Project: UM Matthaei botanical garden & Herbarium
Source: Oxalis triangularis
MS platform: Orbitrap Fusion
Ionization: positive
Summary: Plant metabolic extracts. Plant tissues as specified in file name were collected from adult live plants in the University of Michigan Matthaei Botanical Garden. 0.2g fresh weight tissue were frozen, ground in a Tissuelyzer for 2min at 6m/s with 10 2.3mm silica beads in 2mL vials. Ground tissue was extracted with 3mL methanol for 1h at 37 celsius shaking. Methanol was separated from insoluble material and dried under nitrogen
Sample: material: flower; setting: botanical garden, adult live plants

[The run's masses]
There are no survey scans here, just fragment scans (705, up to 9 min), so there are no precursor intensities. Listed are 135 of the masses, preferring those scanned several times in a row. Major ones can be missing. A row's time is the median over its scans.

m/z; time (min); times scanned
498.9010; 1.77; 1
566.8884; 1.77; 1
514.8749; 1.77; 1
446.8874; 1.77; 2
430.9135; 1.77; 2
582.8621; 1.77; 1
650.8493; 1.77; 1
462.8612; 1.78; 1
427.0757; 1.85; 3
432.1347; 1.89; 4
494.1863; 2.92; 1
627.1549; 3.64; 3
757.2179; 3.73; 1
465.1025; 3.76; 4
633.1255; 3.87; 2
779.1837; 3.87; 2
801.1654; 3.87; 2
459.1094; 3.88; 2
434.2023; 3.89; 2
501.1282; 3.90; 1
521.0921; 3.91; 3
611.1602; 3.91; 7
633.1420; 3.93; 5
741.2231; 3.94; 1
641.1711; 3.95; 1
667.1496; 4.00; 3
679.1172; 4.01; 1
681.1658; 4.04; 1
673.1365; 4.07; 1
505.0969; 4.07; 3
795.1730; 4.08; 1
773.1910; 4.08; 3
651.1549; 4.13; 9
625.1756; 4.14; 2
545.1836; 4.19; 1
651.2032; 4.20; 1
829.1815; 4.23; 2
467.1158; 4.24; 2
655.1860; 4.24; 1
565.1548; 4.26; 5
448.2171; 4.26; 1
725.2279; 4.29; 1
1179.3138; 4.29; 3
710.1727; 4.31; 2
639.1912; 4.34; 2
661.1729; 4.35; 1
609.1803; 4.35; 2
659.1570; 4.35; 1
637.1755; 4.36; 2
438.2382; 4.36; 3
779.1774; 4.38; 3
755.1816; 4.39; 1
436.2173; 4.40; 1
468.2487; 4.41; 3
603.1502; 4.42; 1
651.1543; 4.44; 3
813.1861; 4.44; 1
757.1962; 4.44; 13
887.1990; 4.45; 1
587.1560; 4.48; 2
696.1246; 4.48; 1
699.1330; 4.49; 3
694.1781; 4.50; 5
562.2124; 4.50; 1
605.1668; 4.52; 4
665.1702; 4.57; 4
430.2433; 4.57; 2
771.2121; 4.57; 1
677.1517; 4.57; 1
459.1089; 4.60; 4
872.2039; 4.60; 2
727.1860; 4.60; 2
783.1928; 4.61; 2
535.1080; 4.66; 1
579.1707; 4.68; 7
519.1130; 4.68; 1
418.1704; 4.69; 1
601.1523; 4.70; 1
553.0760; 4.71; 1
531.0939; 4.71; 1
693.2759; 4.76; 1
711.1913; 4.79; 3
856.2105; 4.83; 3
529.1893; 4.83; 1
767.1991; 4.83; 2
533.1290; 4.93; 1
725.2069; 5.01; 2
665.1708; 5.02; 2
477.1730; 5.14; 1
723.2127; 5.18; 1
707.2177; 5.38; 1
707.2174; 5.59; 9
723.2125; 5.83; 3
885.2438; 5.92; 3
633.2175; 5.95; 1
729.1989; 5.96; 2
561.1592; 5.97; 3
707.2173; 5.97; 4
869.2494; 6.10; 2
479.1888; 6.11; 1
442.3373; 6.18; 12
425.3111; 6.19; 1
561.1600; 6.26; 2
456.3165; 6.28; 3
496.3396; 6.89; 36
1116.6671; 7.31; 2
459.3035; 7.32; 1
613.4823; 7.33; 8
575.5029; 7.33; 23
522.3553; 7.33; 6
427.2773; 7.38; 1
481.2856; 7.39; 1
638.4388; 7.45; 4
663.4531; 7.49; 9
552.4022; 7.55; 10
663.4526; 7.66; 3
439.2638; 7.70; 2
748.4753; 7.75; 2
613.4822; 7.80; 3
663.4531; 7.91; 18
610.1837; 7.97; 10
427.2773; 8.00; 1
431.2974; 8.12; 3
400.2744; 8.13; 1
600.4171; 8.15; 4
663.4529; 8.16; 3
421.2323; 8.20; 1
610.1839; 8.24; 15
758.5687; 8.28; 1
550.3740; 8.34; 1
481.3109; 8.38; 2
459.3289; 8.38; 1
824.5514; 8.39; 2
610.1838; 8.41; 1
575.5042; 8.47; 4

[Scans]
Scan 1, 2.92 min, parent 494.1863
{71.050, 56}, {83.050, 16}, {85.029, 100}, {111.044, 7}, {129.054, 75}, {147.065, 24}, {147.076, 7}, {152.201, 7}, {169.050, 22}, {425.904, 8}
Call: Tentatively COc1cc(C(=O)O)ccc1OC1OC(CO)C(O)C(O)C1OC1OC(C)C(O)C(O)C1O or a related isomer (C20H28O13, [M+NH4]+).
Peak formulas, by exact mass:
  169.050 C8H9O4+
  147.065 C6H11O4+
  129.054 C6H9O3+
  111.044 C6H7O2+
  85.029 C4H5O2+
  83.050 C5H7O+
  71.050 C4H7O+

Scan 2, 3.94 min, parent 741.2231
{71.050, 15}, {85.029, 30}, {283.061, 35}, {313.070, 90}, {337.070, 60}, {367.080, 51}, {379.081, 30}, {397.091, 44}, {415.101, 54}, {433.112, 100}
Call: Tentatively 7-O-[alpha-rhamnosyl-(1->2)-glucosyl]isovitexin, CC1OC(OC2C(Oc3cc4oc(-c5ccc(O)cc5)cc(=O)c4c(O)c3C3OC(CO)C(O)C(O)C3O)OC(CO)C(O)C2O)C(O)C(O)C1O or a related isomer (C33H40O19, [M+H]+).
Peak formulas, by exact mass:
  433.112 C21H21O10+
  415.101 C21H19O9+
  397.091 C21H17O8+
  379.081 C21H15O7+
  367.080 C20H15O7+
  337.070 C19H13O6+
  313.070 C17H13O6+
  283.061 C16H11O5+
  85.029 C4H5O2+
  71.050 C4H7O+
Ranked candidates for C33H40O19 [M+H]+:
  7-O-[alpha-rhamnosyl-(1->2)-glucosyl]isovitexin, CC1OC(OC2C(Oc3cc4oc(-c5ccc(O)cc5)cc(=O)c4c(O)c3C3OC(CO)C(O)C(O)C3O)OC(CO)C(O)C2O)C(O)C(O)C1O: 21%
  CC1OC(OCC2OC(Oc3cc4oc(-c5ccc(O)cc5)cc(=O)c4c(O)c3C3OC(CO)C(O)C(O)C3O)C(O)C(O)C2O)C(O)C(O)C1O: 4%
  other: 75%

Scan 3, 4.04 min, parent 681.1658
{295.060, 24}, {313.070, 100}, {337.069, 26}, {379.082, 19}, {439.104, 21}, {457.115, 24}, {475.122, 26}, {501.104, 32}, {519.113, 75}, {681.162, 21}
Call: Tentatively O=C(O)CC(=O)OCC1OC(c2c(O)cc(O)c3c(=O)cc(-c4ccc(O)cc4)oc23)C(OC2OC(CO)C(O)C(O)C2O)C(O)C1O or a related isomer (C30H32O18, [M+H]+).
Peak formulas, by exact mass:
  681.162 precursor
  519.113 C24H23O13+
  501.104 C24H21O12+
  475.122 C23H23O11+
  457.115 C23H21O10+
  439.104 C23H19O9+
  379.082 C21H15O7+
  313.070 C17H13O6+
  295.060 C17H11O5+
Ranked candidates for C30H32O18 [M+H]+:
  O=C(O)CC(=O)OCC1OC(c2c(O)cc(O)c3c(=O)cc(-c4ccc(O)cc4)oc23)C(OC2OC(CO)C(O)C(O)C2O)C(O)C1O: 42%
  other: 58%

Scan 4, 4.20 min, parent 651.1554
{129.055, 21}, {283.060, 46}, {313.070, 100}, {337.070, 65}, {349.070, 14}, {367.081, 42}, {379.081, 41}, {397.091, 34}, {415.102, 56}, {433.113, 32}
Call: Level 3: related to the [M+H]+ ion of Isovitexin 2''-O-arabinoside, O=c1cc(-c2ccc(O)cc2)oc2cc(O)c(C3OC(CO)C(O)C(O)C3OC3OCC(O)C(O)C3O)c(O)c12, with +C3H2O3 (+86.0004 Da). Likely C29H30O17, observed as [M+H]+. The link is tentative.
Peak formulas, by exact mass:
  433.113 C21H21O10+
  415.102 C21H19O9+
  397.091 C21H17O8+
  379.081 C21H15O7+
  367.081 C20H15O7+
  349.070 C20H13O6+
  337.070 C19H13O6+
  313.070 C17H13O6+
  283.060 C16H11O5+

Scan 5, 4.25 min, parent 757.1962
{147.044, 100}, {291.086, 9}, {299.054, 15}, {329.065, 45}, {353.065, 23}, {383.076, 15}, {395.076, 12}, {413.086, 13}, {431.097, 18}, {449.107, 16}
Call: [M+H]+ of C36H36O18. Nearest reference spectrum Isoorientin-2''-O-(6'''-(E)-P-coumaroyl)-glucoside, c1(-c2ccc(O)c(O)c2)cc(=O)c2c(O)c(C3OC(CO)C(O)C(O)C3OC3OC(COC(=O)C=Cc4ccc(O)cc4)C(O)C(O)C3O)c(O)cc2o1; the fit is partial, so an isomer is as likely.
Peak formulas, by exact mass:
  449.107 C21H21O11+
  413.086 C21H17O9+
  383.076 C20H15O8+
  353.065 C19H13O7+
  329.065 C17H13O7+
  299.054 C16H11O6+
  291.086 C15H15O6+
  147.044 C9H7O2+

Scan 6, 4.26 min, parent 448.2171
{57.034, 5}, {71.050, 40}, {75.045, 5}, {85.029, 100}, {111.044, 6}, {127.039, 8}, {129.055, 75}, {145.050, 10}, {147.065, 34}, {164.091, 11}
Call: Tentatively CC1OC(OC2C(O)C(CO)OC(OCCc3ccccc3)C2O)C(O)C(O)C1O or a related isomer (C20H30O10, [M+NH4]+). Likely class: Organooxygen compounds.
Peak formulas, by exact mass:
  164.091 C6H14NO4+
  147.065 C6H11O4+
  145.050 C6H9O4+
  129.055 C6H9O3+
  127.039 C6H7O3+
  111.044 C6H7O2+
  85.029 C4H5O2+
  75.045 C3H7O2+
  71.050 C4H7O+
  57.034 C3H5O+

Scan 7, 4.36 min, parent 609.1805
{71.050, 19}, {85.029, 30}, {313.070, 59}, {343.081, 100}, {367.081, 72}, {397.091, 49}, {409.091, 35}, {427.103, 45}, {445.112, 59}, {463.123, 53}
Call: Tentatively COc1cc(-c2cc(=O)c3c(O)c(C4OC(CO)C(O)C(O)C4OC4OC(C)C(O)C(O)C4O)c(O)cc3o2)ccc1O or a related isomer (C28H32O15, [M+H]+). Likely class: Flavonoids.
Peak formulas, by exact mass:
  463.123 C22H23O11+
  445.112 C22H21O10+
  427.103 C22H19O9+
  397.091 C21H17O8+
  367.081 C20H15O7+
  343.081 C18H15O7+
  313.070 C17H13O6+
  85.029 C4H5O2+
  71.050 C4H7O+
Ranked candidates for C28H32O15 [M+H]+:
  COc1cc(-c2cc(=O)c3c(O)c(C4OC(CO)C(O)C(O)C4OC4OC(C)C(O)C(O)C4O)c(O)cc3o2)ccc1O: 8%
  COc1ccc(-c2cc(=O)c3c(O)c(C4OC(CO)C(O)C(O)C4OC4OC(C)C(O)C(O)C4O)c(O)cc3o2)cc1O (in silico): 5%
  COc1cc2oc(-c3ccc(O)c(O)c3)cc(=O)c2c(O)c1C1OC(CO)C(O)C(O)C1OC1OC(C)C(O)C(O)C1O: 3%
  other: 84%

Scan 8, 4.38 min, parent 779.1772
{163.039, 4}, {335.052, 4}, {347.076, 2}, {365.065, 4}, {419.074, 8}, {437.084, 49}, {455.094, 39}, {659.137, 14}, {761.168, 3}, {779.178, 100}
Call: Elutes with scan 5, and the two masses fit one molecule, C36H36O18, as [M+H]+ there and [M+Na]+ here. Going by this scan only: Tentatively Isovitexin 7-O-(6'''-caffeoyl)-glucopyranoside, O=C(C=Cc1ccc(O)c(O)c1)OCC1OC(Oc2cc3oc(-c4ccc(O)cc4)cc(=O)c3c(O)c2C2OC(CO)C(O)C(O)C2O)C(O)C(O)C1O or a related isomer (C36H36O18, [M+Na]+). Likely class: Flavonoids.
Peak formulas, by exact mass:
  779.178 precursor
  761.168 C36H34NaO17+
  455.094 C21H20NaO10+
  437.084 C21H18NaO9+
  335.052 C17H12NaO6+
  163.039 C9H7O3+
Ranked candidates for C36H36O18 [M+Na]+:
  Isovitexin 7-O-(6'''-caffeoyl)-glucopyranoside, O=C(C=Cc1ccc(O)c(O)c1)OCC1OC(Oc2cc3oc(-c4ccc(O)cc4)cc(=O)c3c(O)c2C2OC(CO)C(O)C(O)C2O)C(O)C(O)C1O: 13%
  O=C(C=Cc1ccc(O)c(O)c1)OCC1OC(OC2C(c3c(O)cc4oc(-c5ccc(O)cc5)cc(=O)c4c3O)OC(CO)C(O)C2O)C(O)C(O)C1O: 6%
  other: 81%

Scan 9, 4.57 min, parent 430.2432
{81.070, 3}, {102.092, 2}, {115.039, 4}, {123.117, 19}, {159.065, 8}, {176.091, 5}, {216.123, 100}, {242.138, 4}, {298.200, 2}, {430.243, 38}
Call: [M+H]+ of C21H35NO8, probably COC(=O)CCC(=O)OCCN1C(C)(C)CC(OC(=O)CCC(=O)OC)CC1(C)C.
Peak formulas, by exact mass:
  430.243 precursor
  216.123 C10H18NO4+
  176.091 C7H14NO4+
  159.065 C7H11O4+
  123.117 C9H15+
  115.039 C5H7O3+
Ranked candidates for C21H35NO8 [M+H]+:
  COC(=O)CCC(=O)OCCN1C(C)(C)CC(OC(=O)CCC(=O)OC)CC1(C)C: 77%
  other: 23%

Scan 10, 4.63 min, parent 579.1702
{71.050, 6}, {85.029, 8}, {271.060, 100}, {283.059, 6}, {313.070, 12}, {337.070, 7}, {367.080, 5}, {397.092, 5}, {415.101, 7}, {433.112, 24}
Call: C27H31O14+; most likely C27H30O14 as [M+H]+. No structure assigned.
Peak formulas, by exact mass:
  433.112 C21H21O10+
  415.101 C21H19O9+
  397.092 C21H17O8+
  367.080 C20H15O7+
  337.070 C19H13O6+
  313.070 C17H13O6+
  283.059 C16H11O5+
  271.060 C15H11O5+
  85.029 C4H5O2+
  71.050 C4H7O+
Ranked candidates for C27H30O14 [M+H]+:
  Vitexin-2''-O-rhamnoside, CC1OC(OC2C(c3c(O)cc(O)c4c(=O)cc(-c5ccc(O)cc5)oc34)OC(CO)C(O)C2O)C(O)C(O)C1O: 15%
  other: 85%

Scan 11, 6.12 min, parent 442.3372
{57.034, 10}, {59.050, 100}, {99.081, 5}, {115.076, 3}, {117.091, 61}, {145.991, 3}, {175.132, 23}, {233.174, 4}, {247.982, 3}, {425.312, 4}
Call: [M+NH4]+ of C21H44O8, probably PPG (7), CC(O)COC(C)COC(C)COC(C)COC(C)COC(C)COC(C)CO. Likely class: Organooxygen compounds.
Peak formulas, by exact mass:
  233.174 C12H25O4+
  175.132 C9H19O3+
  117.091 C6H13O2+
  99.081 C6H11O+
  59.050 C3H7O+
  57.034 C3H5O+
Ranked candidates for C21H44O8 [M+NH4]+:
  PPG (7), CC(O)COC(C)COC(C)COC(C)COC(C)COC(C)COC(C)CO: 86%
  CC(O)COCC(C)OCC(C)OCC(C)OCC(C)OCC(C)OCC(C)O: 3%
  other: 11%

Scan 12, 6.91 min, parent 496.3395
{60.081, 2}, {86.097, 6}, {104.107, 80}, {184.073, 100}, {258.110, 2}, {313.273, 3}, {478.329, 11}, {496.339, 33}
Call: Fragments are those of a lysophosphatidylcholine. Mass fits LPC 16:0, C24H50NO7P, as [M+H]+.
Peak formulas, by exact mass:
  496.339 precursor
  478.329 C24H49NO6P+
  184.073 C5H15NO4P+
  104.107 C5H14NO+
  86.097 C5H12N+

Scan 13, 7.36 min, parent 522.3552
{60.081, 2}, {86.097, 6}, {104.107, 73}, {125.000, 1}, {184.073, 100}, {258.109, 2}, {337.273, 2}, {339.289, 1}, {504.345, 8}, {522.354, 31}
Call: Lipid: LPC 18:1 (C26H52NO7P, [M+H]+). Double-bond position and branching are not determined.
Peak formulas, by exact mass:
  522.354 precursor
  504.345 C26H51NO6P+
  184.073 C5H15NO4P+
  104.107 C5H14NO+
  86.097 C5H12N+

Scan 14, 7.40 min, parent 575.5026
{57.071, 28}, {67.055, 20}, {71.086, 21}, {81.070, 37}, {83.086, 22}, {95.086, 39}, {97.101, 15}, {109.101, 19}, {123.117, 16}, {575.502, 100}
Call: C37H67O4+; most likely C37H68O5 as [M+H-H2O]+. No structure assigned.
Peak formulas, by exact mass:
  575.502 precursor
  123.117 C9H15+
  109.101 C8H13+
  97.101 C7H13+
  95.086 C7H11+
  83.086 C6H11+
  81.070 C6H9+
  71.086 C5H11+
  67.055 C5H7+
  57.071 C4H9+

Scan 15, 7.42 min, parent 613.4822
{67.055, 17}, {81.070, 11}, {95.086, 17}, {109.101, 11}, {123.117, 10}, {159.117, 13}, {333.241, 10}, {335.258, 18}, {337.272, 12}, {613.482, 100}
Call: C39H65O5+; most likely C39H64O5 as [M+H]+. No structure assigned. Likely class: Glycerolipids.
Peak formulas, by exact mass:
  613.482 precursor
  335.258 C21H35O3+
  333.241 C21H33O3+
  159.117 C12H15+
  123.117 C9H15+
  109.101 C8H13+
  95.086 C7H11+
  81.070 C6H9+
  67.055 C5H7+

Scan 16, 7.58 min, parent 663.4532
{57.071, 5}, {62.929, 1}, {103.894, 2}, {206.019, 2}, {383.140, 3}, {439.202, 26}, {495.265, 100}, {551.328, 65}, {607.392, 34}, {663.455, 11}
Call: Neutral formula C42H63O4P ([M+H]+); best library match Tris(2,4-di-tert-butylphenyl)phosphate, SMILES CC(C)(C)c1ccc(OP(=O)(Oc2ccc(C(C)(C)C)cc2C(C)(C)C)Oc2ccc(C(C)(C)C)cc2C(C)(C)C)c(C(C)(C)C)c1. Belongs to Organic acids and derivatives / Organic phosphoric acids and derivatives.
Peak formulas, by exact mass:
  663.455 precursor
  607.392 C38H56O4P+
  551.328 C34H48O4P+
  495.265 C30H40O4P+
  439.202 C26H32O4P+
  383.140 C22H24O4P+

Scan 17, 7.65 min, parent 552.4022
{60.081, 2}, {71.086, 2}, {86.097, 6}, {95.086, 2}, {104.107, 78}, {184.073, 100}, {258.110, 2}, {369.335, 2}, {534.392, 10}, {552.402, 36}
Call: Fragments are those of a lysophosphatidylcholine. Mass fits LPC 20:0, C28H58NO7P, as [M+H]+.
Peak formulas, by exact mass:
  552.402 precursor
  534.392 C28H57NO6P+
  184.073 C5H15NO4P+
  104.107 C5H14NO+
  86.097 C5H12N+

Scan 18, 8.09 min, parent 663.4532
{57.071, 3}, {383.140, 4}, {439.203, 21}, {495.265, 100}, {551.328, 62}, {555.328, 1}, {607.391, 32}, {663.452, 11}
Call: Level 2: Tris(2,4-di-tert-butylphenyl)phosphate | C42H63O4P | [M+H]+ | CC(C)(C)c1ccc(OP(=O)(Oc2ccc(C(C)(C)C)cc2C(C)(C)C)Oc2ccc(C(C)(C)C)cc2C(C)(C)C)c(C(C)(C)C)c1.
Peak formulas, by exact mass:
  663.452 precursor
  607.391 C38H56O4P+
  551.328 C34H48O4P+
  495.265 C30H40O4P+
  439.203 C26H32O4P+
  383.140 C22H24O4P+

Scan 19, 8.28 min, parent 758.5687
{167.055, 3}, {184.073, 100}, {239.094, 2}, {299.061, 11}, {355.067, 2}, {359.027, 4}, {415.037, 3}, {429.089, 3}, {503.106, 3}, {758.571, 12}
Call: Lipid: PC 34:2 (C42H80NO8P, [M+H]+).
Peak formulas, by exact mass:
  758.571 precursor
  184.073 C5H15NO4P+

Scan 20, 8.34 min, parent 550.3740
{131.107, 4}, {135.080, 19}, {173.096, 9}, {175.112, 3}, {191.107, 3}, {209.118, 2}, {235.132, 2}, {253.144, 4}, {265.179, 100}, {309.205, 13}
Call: Tentatively CCCCOCCOCC(O)COc1ccc(C(C)(C)c2ccc(OCC(O)COCCCC)cc2)cc1 (C31H48O7, [M+NH4]+). Likely class: Benzene and substituted derivatives.
Peak formulas, by exact mass:
  309.205 C18H29O4+
  265.179 C16H25O3+
  173.096 C12H13O+
  135.080 C9H11O+
Ranked candidates for C31H48O7 [M+NH4]+:
  CCCCOCCOCC(O)COc1ccc(C(C)(C)c2ccc(OCC(O)COCCCC)cc2)cc1: 65%
  CC(C)COCCOCC(O)COc1ccc(C(C)(C)c2ccc(OCC(O)COCC(C)C)cc2)cc1 (in silico): 3%
  other: 32%

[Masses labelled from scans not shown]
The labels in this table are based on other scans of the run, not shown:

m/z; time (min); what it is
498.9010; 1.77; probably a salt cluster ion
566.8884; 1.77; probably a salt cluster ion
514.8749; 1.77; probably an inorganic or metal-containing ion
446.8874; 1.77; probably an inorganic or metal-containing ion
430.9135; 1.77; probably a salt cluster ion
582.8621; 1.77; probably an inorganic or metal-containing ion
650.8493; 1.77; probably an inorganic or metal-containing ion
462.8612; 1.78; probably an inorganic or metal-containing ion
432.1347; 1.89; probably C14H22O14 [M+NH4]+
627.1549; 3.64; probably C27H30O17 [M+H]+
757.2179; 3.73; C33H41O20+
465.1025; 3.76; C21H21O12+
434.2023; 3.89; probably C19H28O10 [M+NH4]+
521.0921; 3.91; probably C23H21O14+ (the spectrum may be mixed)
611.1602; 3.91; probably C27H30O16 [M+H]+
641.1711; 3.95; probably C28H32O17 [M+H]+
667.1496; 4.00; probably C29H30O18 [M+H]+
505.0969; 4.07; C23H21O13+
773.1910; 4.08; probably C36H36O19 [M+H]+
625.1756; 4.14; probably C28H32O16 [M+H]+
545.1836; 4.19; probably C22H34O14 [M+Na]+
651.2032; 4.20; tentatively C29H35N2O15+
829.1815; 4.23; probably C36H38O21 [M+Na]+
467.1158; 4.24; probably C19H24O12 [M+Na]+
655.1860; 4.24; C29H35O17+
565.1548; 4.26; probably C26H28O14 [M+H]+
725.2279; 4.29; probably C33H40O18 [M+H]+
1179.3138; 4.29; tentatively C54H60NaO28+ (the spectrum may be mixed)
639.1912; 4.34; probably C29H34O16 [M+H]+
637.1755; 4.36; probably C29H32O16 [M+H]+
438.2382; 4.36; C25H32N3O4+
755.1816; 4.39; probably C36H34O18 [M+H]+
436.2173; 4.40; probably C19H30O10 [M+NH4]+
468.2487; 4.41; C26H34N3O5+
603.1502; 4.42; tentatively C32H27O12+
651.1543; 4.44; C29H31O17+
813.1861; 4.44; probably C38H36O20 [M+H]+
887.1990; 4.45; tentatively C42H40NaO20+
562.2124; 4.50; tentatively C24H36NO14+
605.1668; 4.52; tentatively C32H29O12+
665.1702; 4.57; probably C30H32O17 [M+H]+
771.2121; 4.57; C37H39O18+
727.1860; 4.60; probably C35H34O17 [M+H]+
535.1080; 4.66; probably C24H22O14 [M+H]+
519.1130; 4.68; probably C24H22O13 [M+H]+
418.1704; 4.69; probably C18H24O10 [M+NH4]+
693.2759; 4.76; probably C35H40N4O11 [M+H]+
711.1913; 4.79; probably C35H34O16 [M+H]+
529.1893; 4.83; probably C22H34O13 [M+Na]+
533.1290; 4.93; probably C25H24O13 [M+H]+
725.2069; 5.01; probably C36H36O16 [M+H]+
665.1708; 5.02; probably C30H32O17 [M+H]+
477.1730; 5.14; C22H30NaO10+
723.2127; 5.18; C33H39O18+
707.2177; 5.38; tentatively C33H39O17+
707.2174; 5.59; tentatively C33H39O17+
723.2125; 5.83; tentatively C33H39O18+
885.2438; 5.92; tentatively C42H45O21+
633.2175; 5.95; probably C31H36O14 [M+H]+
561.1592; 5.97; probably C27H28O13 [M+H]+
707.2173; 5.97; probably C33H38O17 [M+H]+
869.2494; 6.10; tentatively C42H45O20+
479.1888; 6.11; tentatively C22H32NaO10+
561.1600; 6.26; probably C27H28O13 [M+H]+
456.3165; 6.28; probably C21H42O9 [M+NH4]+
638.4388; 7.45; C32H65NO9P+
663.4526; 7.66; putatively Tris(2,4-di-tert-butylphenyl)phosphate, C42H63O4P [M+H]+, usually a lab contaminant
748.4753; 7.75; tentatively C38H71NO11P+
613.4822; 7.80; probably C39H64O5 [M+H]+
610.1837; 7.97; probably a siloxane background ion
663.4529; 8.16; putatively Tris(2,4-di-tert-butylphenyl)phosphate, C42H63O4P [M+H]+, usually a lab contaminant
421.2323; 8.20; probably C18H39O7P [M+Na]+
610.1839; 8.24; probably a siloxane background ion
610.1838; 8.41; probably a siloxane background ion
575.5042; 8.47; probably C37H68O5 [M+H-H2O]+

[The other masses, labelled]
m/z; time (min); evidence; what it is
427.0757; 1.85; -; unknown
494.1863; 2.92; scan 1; tentatively COc1cc(C(=O)O)ccc1OC1OC(CO)C(O)C(O)C1OC1OC(C)C(O)C(O)C1O or an isomer, C20H28O13 [M+NH4]+
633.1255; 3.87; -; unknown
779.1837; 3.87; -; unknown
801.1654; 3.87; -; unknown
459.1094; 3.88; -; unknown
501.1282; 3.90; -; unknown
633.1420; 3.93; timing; probably [M+Na]+ of the molecule that gives 611.1602 (C27H30O16)
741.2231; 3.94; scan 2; tentatively 7-O-[alpha-rhamnosyl-(1->2)-glucosyl]isovitexin or an isomer, C33H40O19 [M+H]+
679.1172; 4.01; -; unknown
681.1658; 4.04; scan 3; tentatively O=C(O)CC(=O)OCC1OC(c2c(O)cc(O)c3c(=O)cc(-c4ccc(O)cc4)oc23)C(OC2OC(CO)C(O)C(O)C2O)C(O)C1O or an isomer, C30H32O18 [M+H]+
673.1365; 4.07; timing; probably [M+Na]+ of the molecule that gives 651.1549 (C29H30O17)
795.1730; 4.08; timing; probably [M+Na]+ of the molecule that gives 773.1910 (C36H36O19)
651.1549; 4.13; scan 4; probably C29H30O17 [M+H]+
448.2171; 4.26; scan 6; tentatively CC1OC(OC2C(O)C(CO)OC(OCCc3ccccc3)C2O)C(O)C(O)C1O or an isomer, C20H30O10 [M+NH4]+
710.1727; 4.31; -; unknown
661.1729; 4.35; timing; probably [M+Na]+ of the molecule that gives 639.1912 (C29H34O16)
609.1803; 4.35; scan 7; tentatively COc1cc(-c2cc(=O)c3c(O)c(C4OC(CO)C(O)C(O)C4OC4OC(C)C(O)C(O)C4O)c(O)cc3o2)ccc1O or an isomer, C28H32O15 [M+H]+
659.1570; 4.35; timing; probably [M+Na]+ of the molecule that gives 637.1755 (C29H32O16)
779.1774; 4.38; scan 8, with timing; tentatively Isovitexin 7-O-(6'''-caffeoyl)-glucopyranoside or an isomer, C36H36O18 [M+Na]+, though it may just be [M+Na]+ of the molecule that gives 757.1962 (C36H36O18)
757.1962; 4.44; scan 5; tentatively Isoorientin-2''-O-(6'''-(E)-P-coumaroyl)-glucoside or an isomer, C36H36O18 [M+H]+
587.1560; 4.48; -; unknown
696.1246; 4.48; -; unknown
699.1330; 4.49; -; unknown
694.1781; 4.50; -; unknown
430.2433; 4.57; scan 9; likely COC(=O)CCC(=O)OCCN1C(C)(C)CC(OC(=O)CCC(=O)OC)CC1(C)C, C21H35NO8 [M+H]+, usually a lab contaminant
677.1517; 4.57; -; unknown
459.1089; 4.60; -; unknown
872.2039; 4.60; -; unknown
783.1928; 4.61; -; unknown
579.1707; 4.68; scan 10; probably C27H30O14 [M+H]+
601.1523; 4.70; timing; probably [M+Na]+ of the molecule that gives 579.1707 (C27H30O14)
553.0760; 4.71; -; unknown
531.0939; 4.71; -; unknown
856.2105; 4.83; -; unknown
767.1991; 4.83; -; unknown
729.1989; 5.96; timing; probably [M+Na]+ of the molecule that gives 707.2173 (C33H38O17)
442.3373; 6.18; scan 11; likely PPG (7), C21H44O8 [M+NH4]+, usually a lab contaminant
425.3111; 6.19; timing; probably [M+H]+ of the molecule that gives 442.3373 (likely PPG (7)), usually a lab contaminant
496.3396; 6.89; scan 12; LPC 16:0, C24H50NO7P [M+H]+
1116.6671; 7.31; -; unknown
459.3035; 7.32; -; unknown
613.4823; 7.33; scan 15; probably C39H64O5 [M+H]+
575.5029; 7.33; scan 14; probably C37H68O5 [M+H-H2O]+
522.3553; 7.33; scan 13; LPC 18:1, C26H52NO7P [M+H]+
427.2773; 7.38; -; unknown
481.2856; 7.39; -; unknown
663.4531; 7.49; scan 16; putatively Tris(2,4-di-tert-butylphenyl)phosphate, C42H63O4P [M+H]+, usually a lab contaminant
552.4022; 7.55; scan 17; LPC 20:0, C28H58NO7P [M+H]+
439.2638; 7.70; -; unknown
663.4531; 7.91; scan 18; putatively Tris(2,4-di-tert-butylphenyl)phosphate, C42H63O4P [M+H]+, usually a lab contaminant
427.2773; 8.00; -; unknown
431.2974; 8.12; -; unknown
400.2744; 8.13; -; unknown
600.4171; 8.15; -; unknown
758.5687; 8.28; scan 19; PC 34:2, C42H80NO8P [M+H]+
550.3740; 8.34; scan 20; tentatively CCCCOCCOCC(O)COc1ccc(C(C)(C)c2ccc(OCC(O)COCCCC)cc2)cc1, C31H48O7 [M+NH4]+, usually a lab contaminant
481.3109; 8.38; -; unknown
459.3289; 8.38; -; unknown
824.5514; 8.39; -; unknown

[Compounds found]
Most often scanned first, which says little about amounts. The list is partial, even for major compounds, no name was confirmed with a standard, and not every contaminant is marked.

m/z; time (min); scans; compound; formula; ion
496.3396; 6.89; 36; LPC 16:0; C24H50NO7P; [M+H]+
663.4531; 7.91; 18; putatively Tris(2,4-di-tert-butylphenyl)phosphate, usually a lab contaminant; C42H63O4P; [M+H]+
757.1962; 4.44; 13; tentatively Isoorientin-2''-O-(6'''-(E)-P-coumaroyl)-glucoside or an isomer; C36H36O18; [M+H]+
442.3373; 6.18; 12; likely PPG (7), usually a lab contaminant; C21H44O8; [M+NH4]+
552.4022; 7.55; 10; LPC 20:0; C28H58NO7P; [M+H]+
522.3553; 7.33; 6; LPC 18:1; C26H52NO7P; [M+H]+
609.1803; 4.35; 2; tentatively COc1cc(-c2cc(=O)c3c(O)c(C4OC(CO)C(O)C(O)C4OC4OC(C)C(O)C(O)C4O)c(O)cc3o2)ccc1O or an isomer; C28H32O15; [M+H]+
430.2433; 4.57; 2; likely COC(=O)CCC(=O)OCCN1C(C)(C)CC(OC(=O)CCC(=O)OC)CC1(C)C, usually a lab contaminant; C21H35NO8; [M+H]+
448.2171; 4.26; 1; tentatively CC1OC(OC2C(O)C(CO)OC(OCCc3ccccc3)C2O)C(O)C(O)C1O or an isomer; C20H30O10; [M+NH4]+
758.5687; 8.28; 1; PC 34:2; C42H80NO8P; [M+H]+
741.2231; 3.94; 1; tentatively 7-O-[alpha-rhamnosyl-(1->2)-glucosyl]isovitexin or an isomer; C33H40O19; [M+H]+
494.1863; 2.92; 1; tentatively COc1cc(C(=O)O)ccc1OC1OC(CO)C(O)C(O)C1OC1OC(C)C(O)C(O)C1O or an isomer; C20H28O13; [M+NH4]+
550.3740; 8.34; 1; tentatively CCCCOCCOCC(O)COc1ccc(C(C)(C)c2ccc(OCC(O)COCCCC)cc2)cc1, usually a lab contaminant; C31H48O7; [M+NH4]+
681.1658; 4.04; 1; tentatively O=C(O)CC(=O)OCC1OC(c2c(O)cc(O)c3c(=O)cc(-c4ccc(O)cc4)oc23)C(OC2OC(CO)C(O)C(O)C2O)C(O)C1O or an isomer; C30H32O18; [M+H]+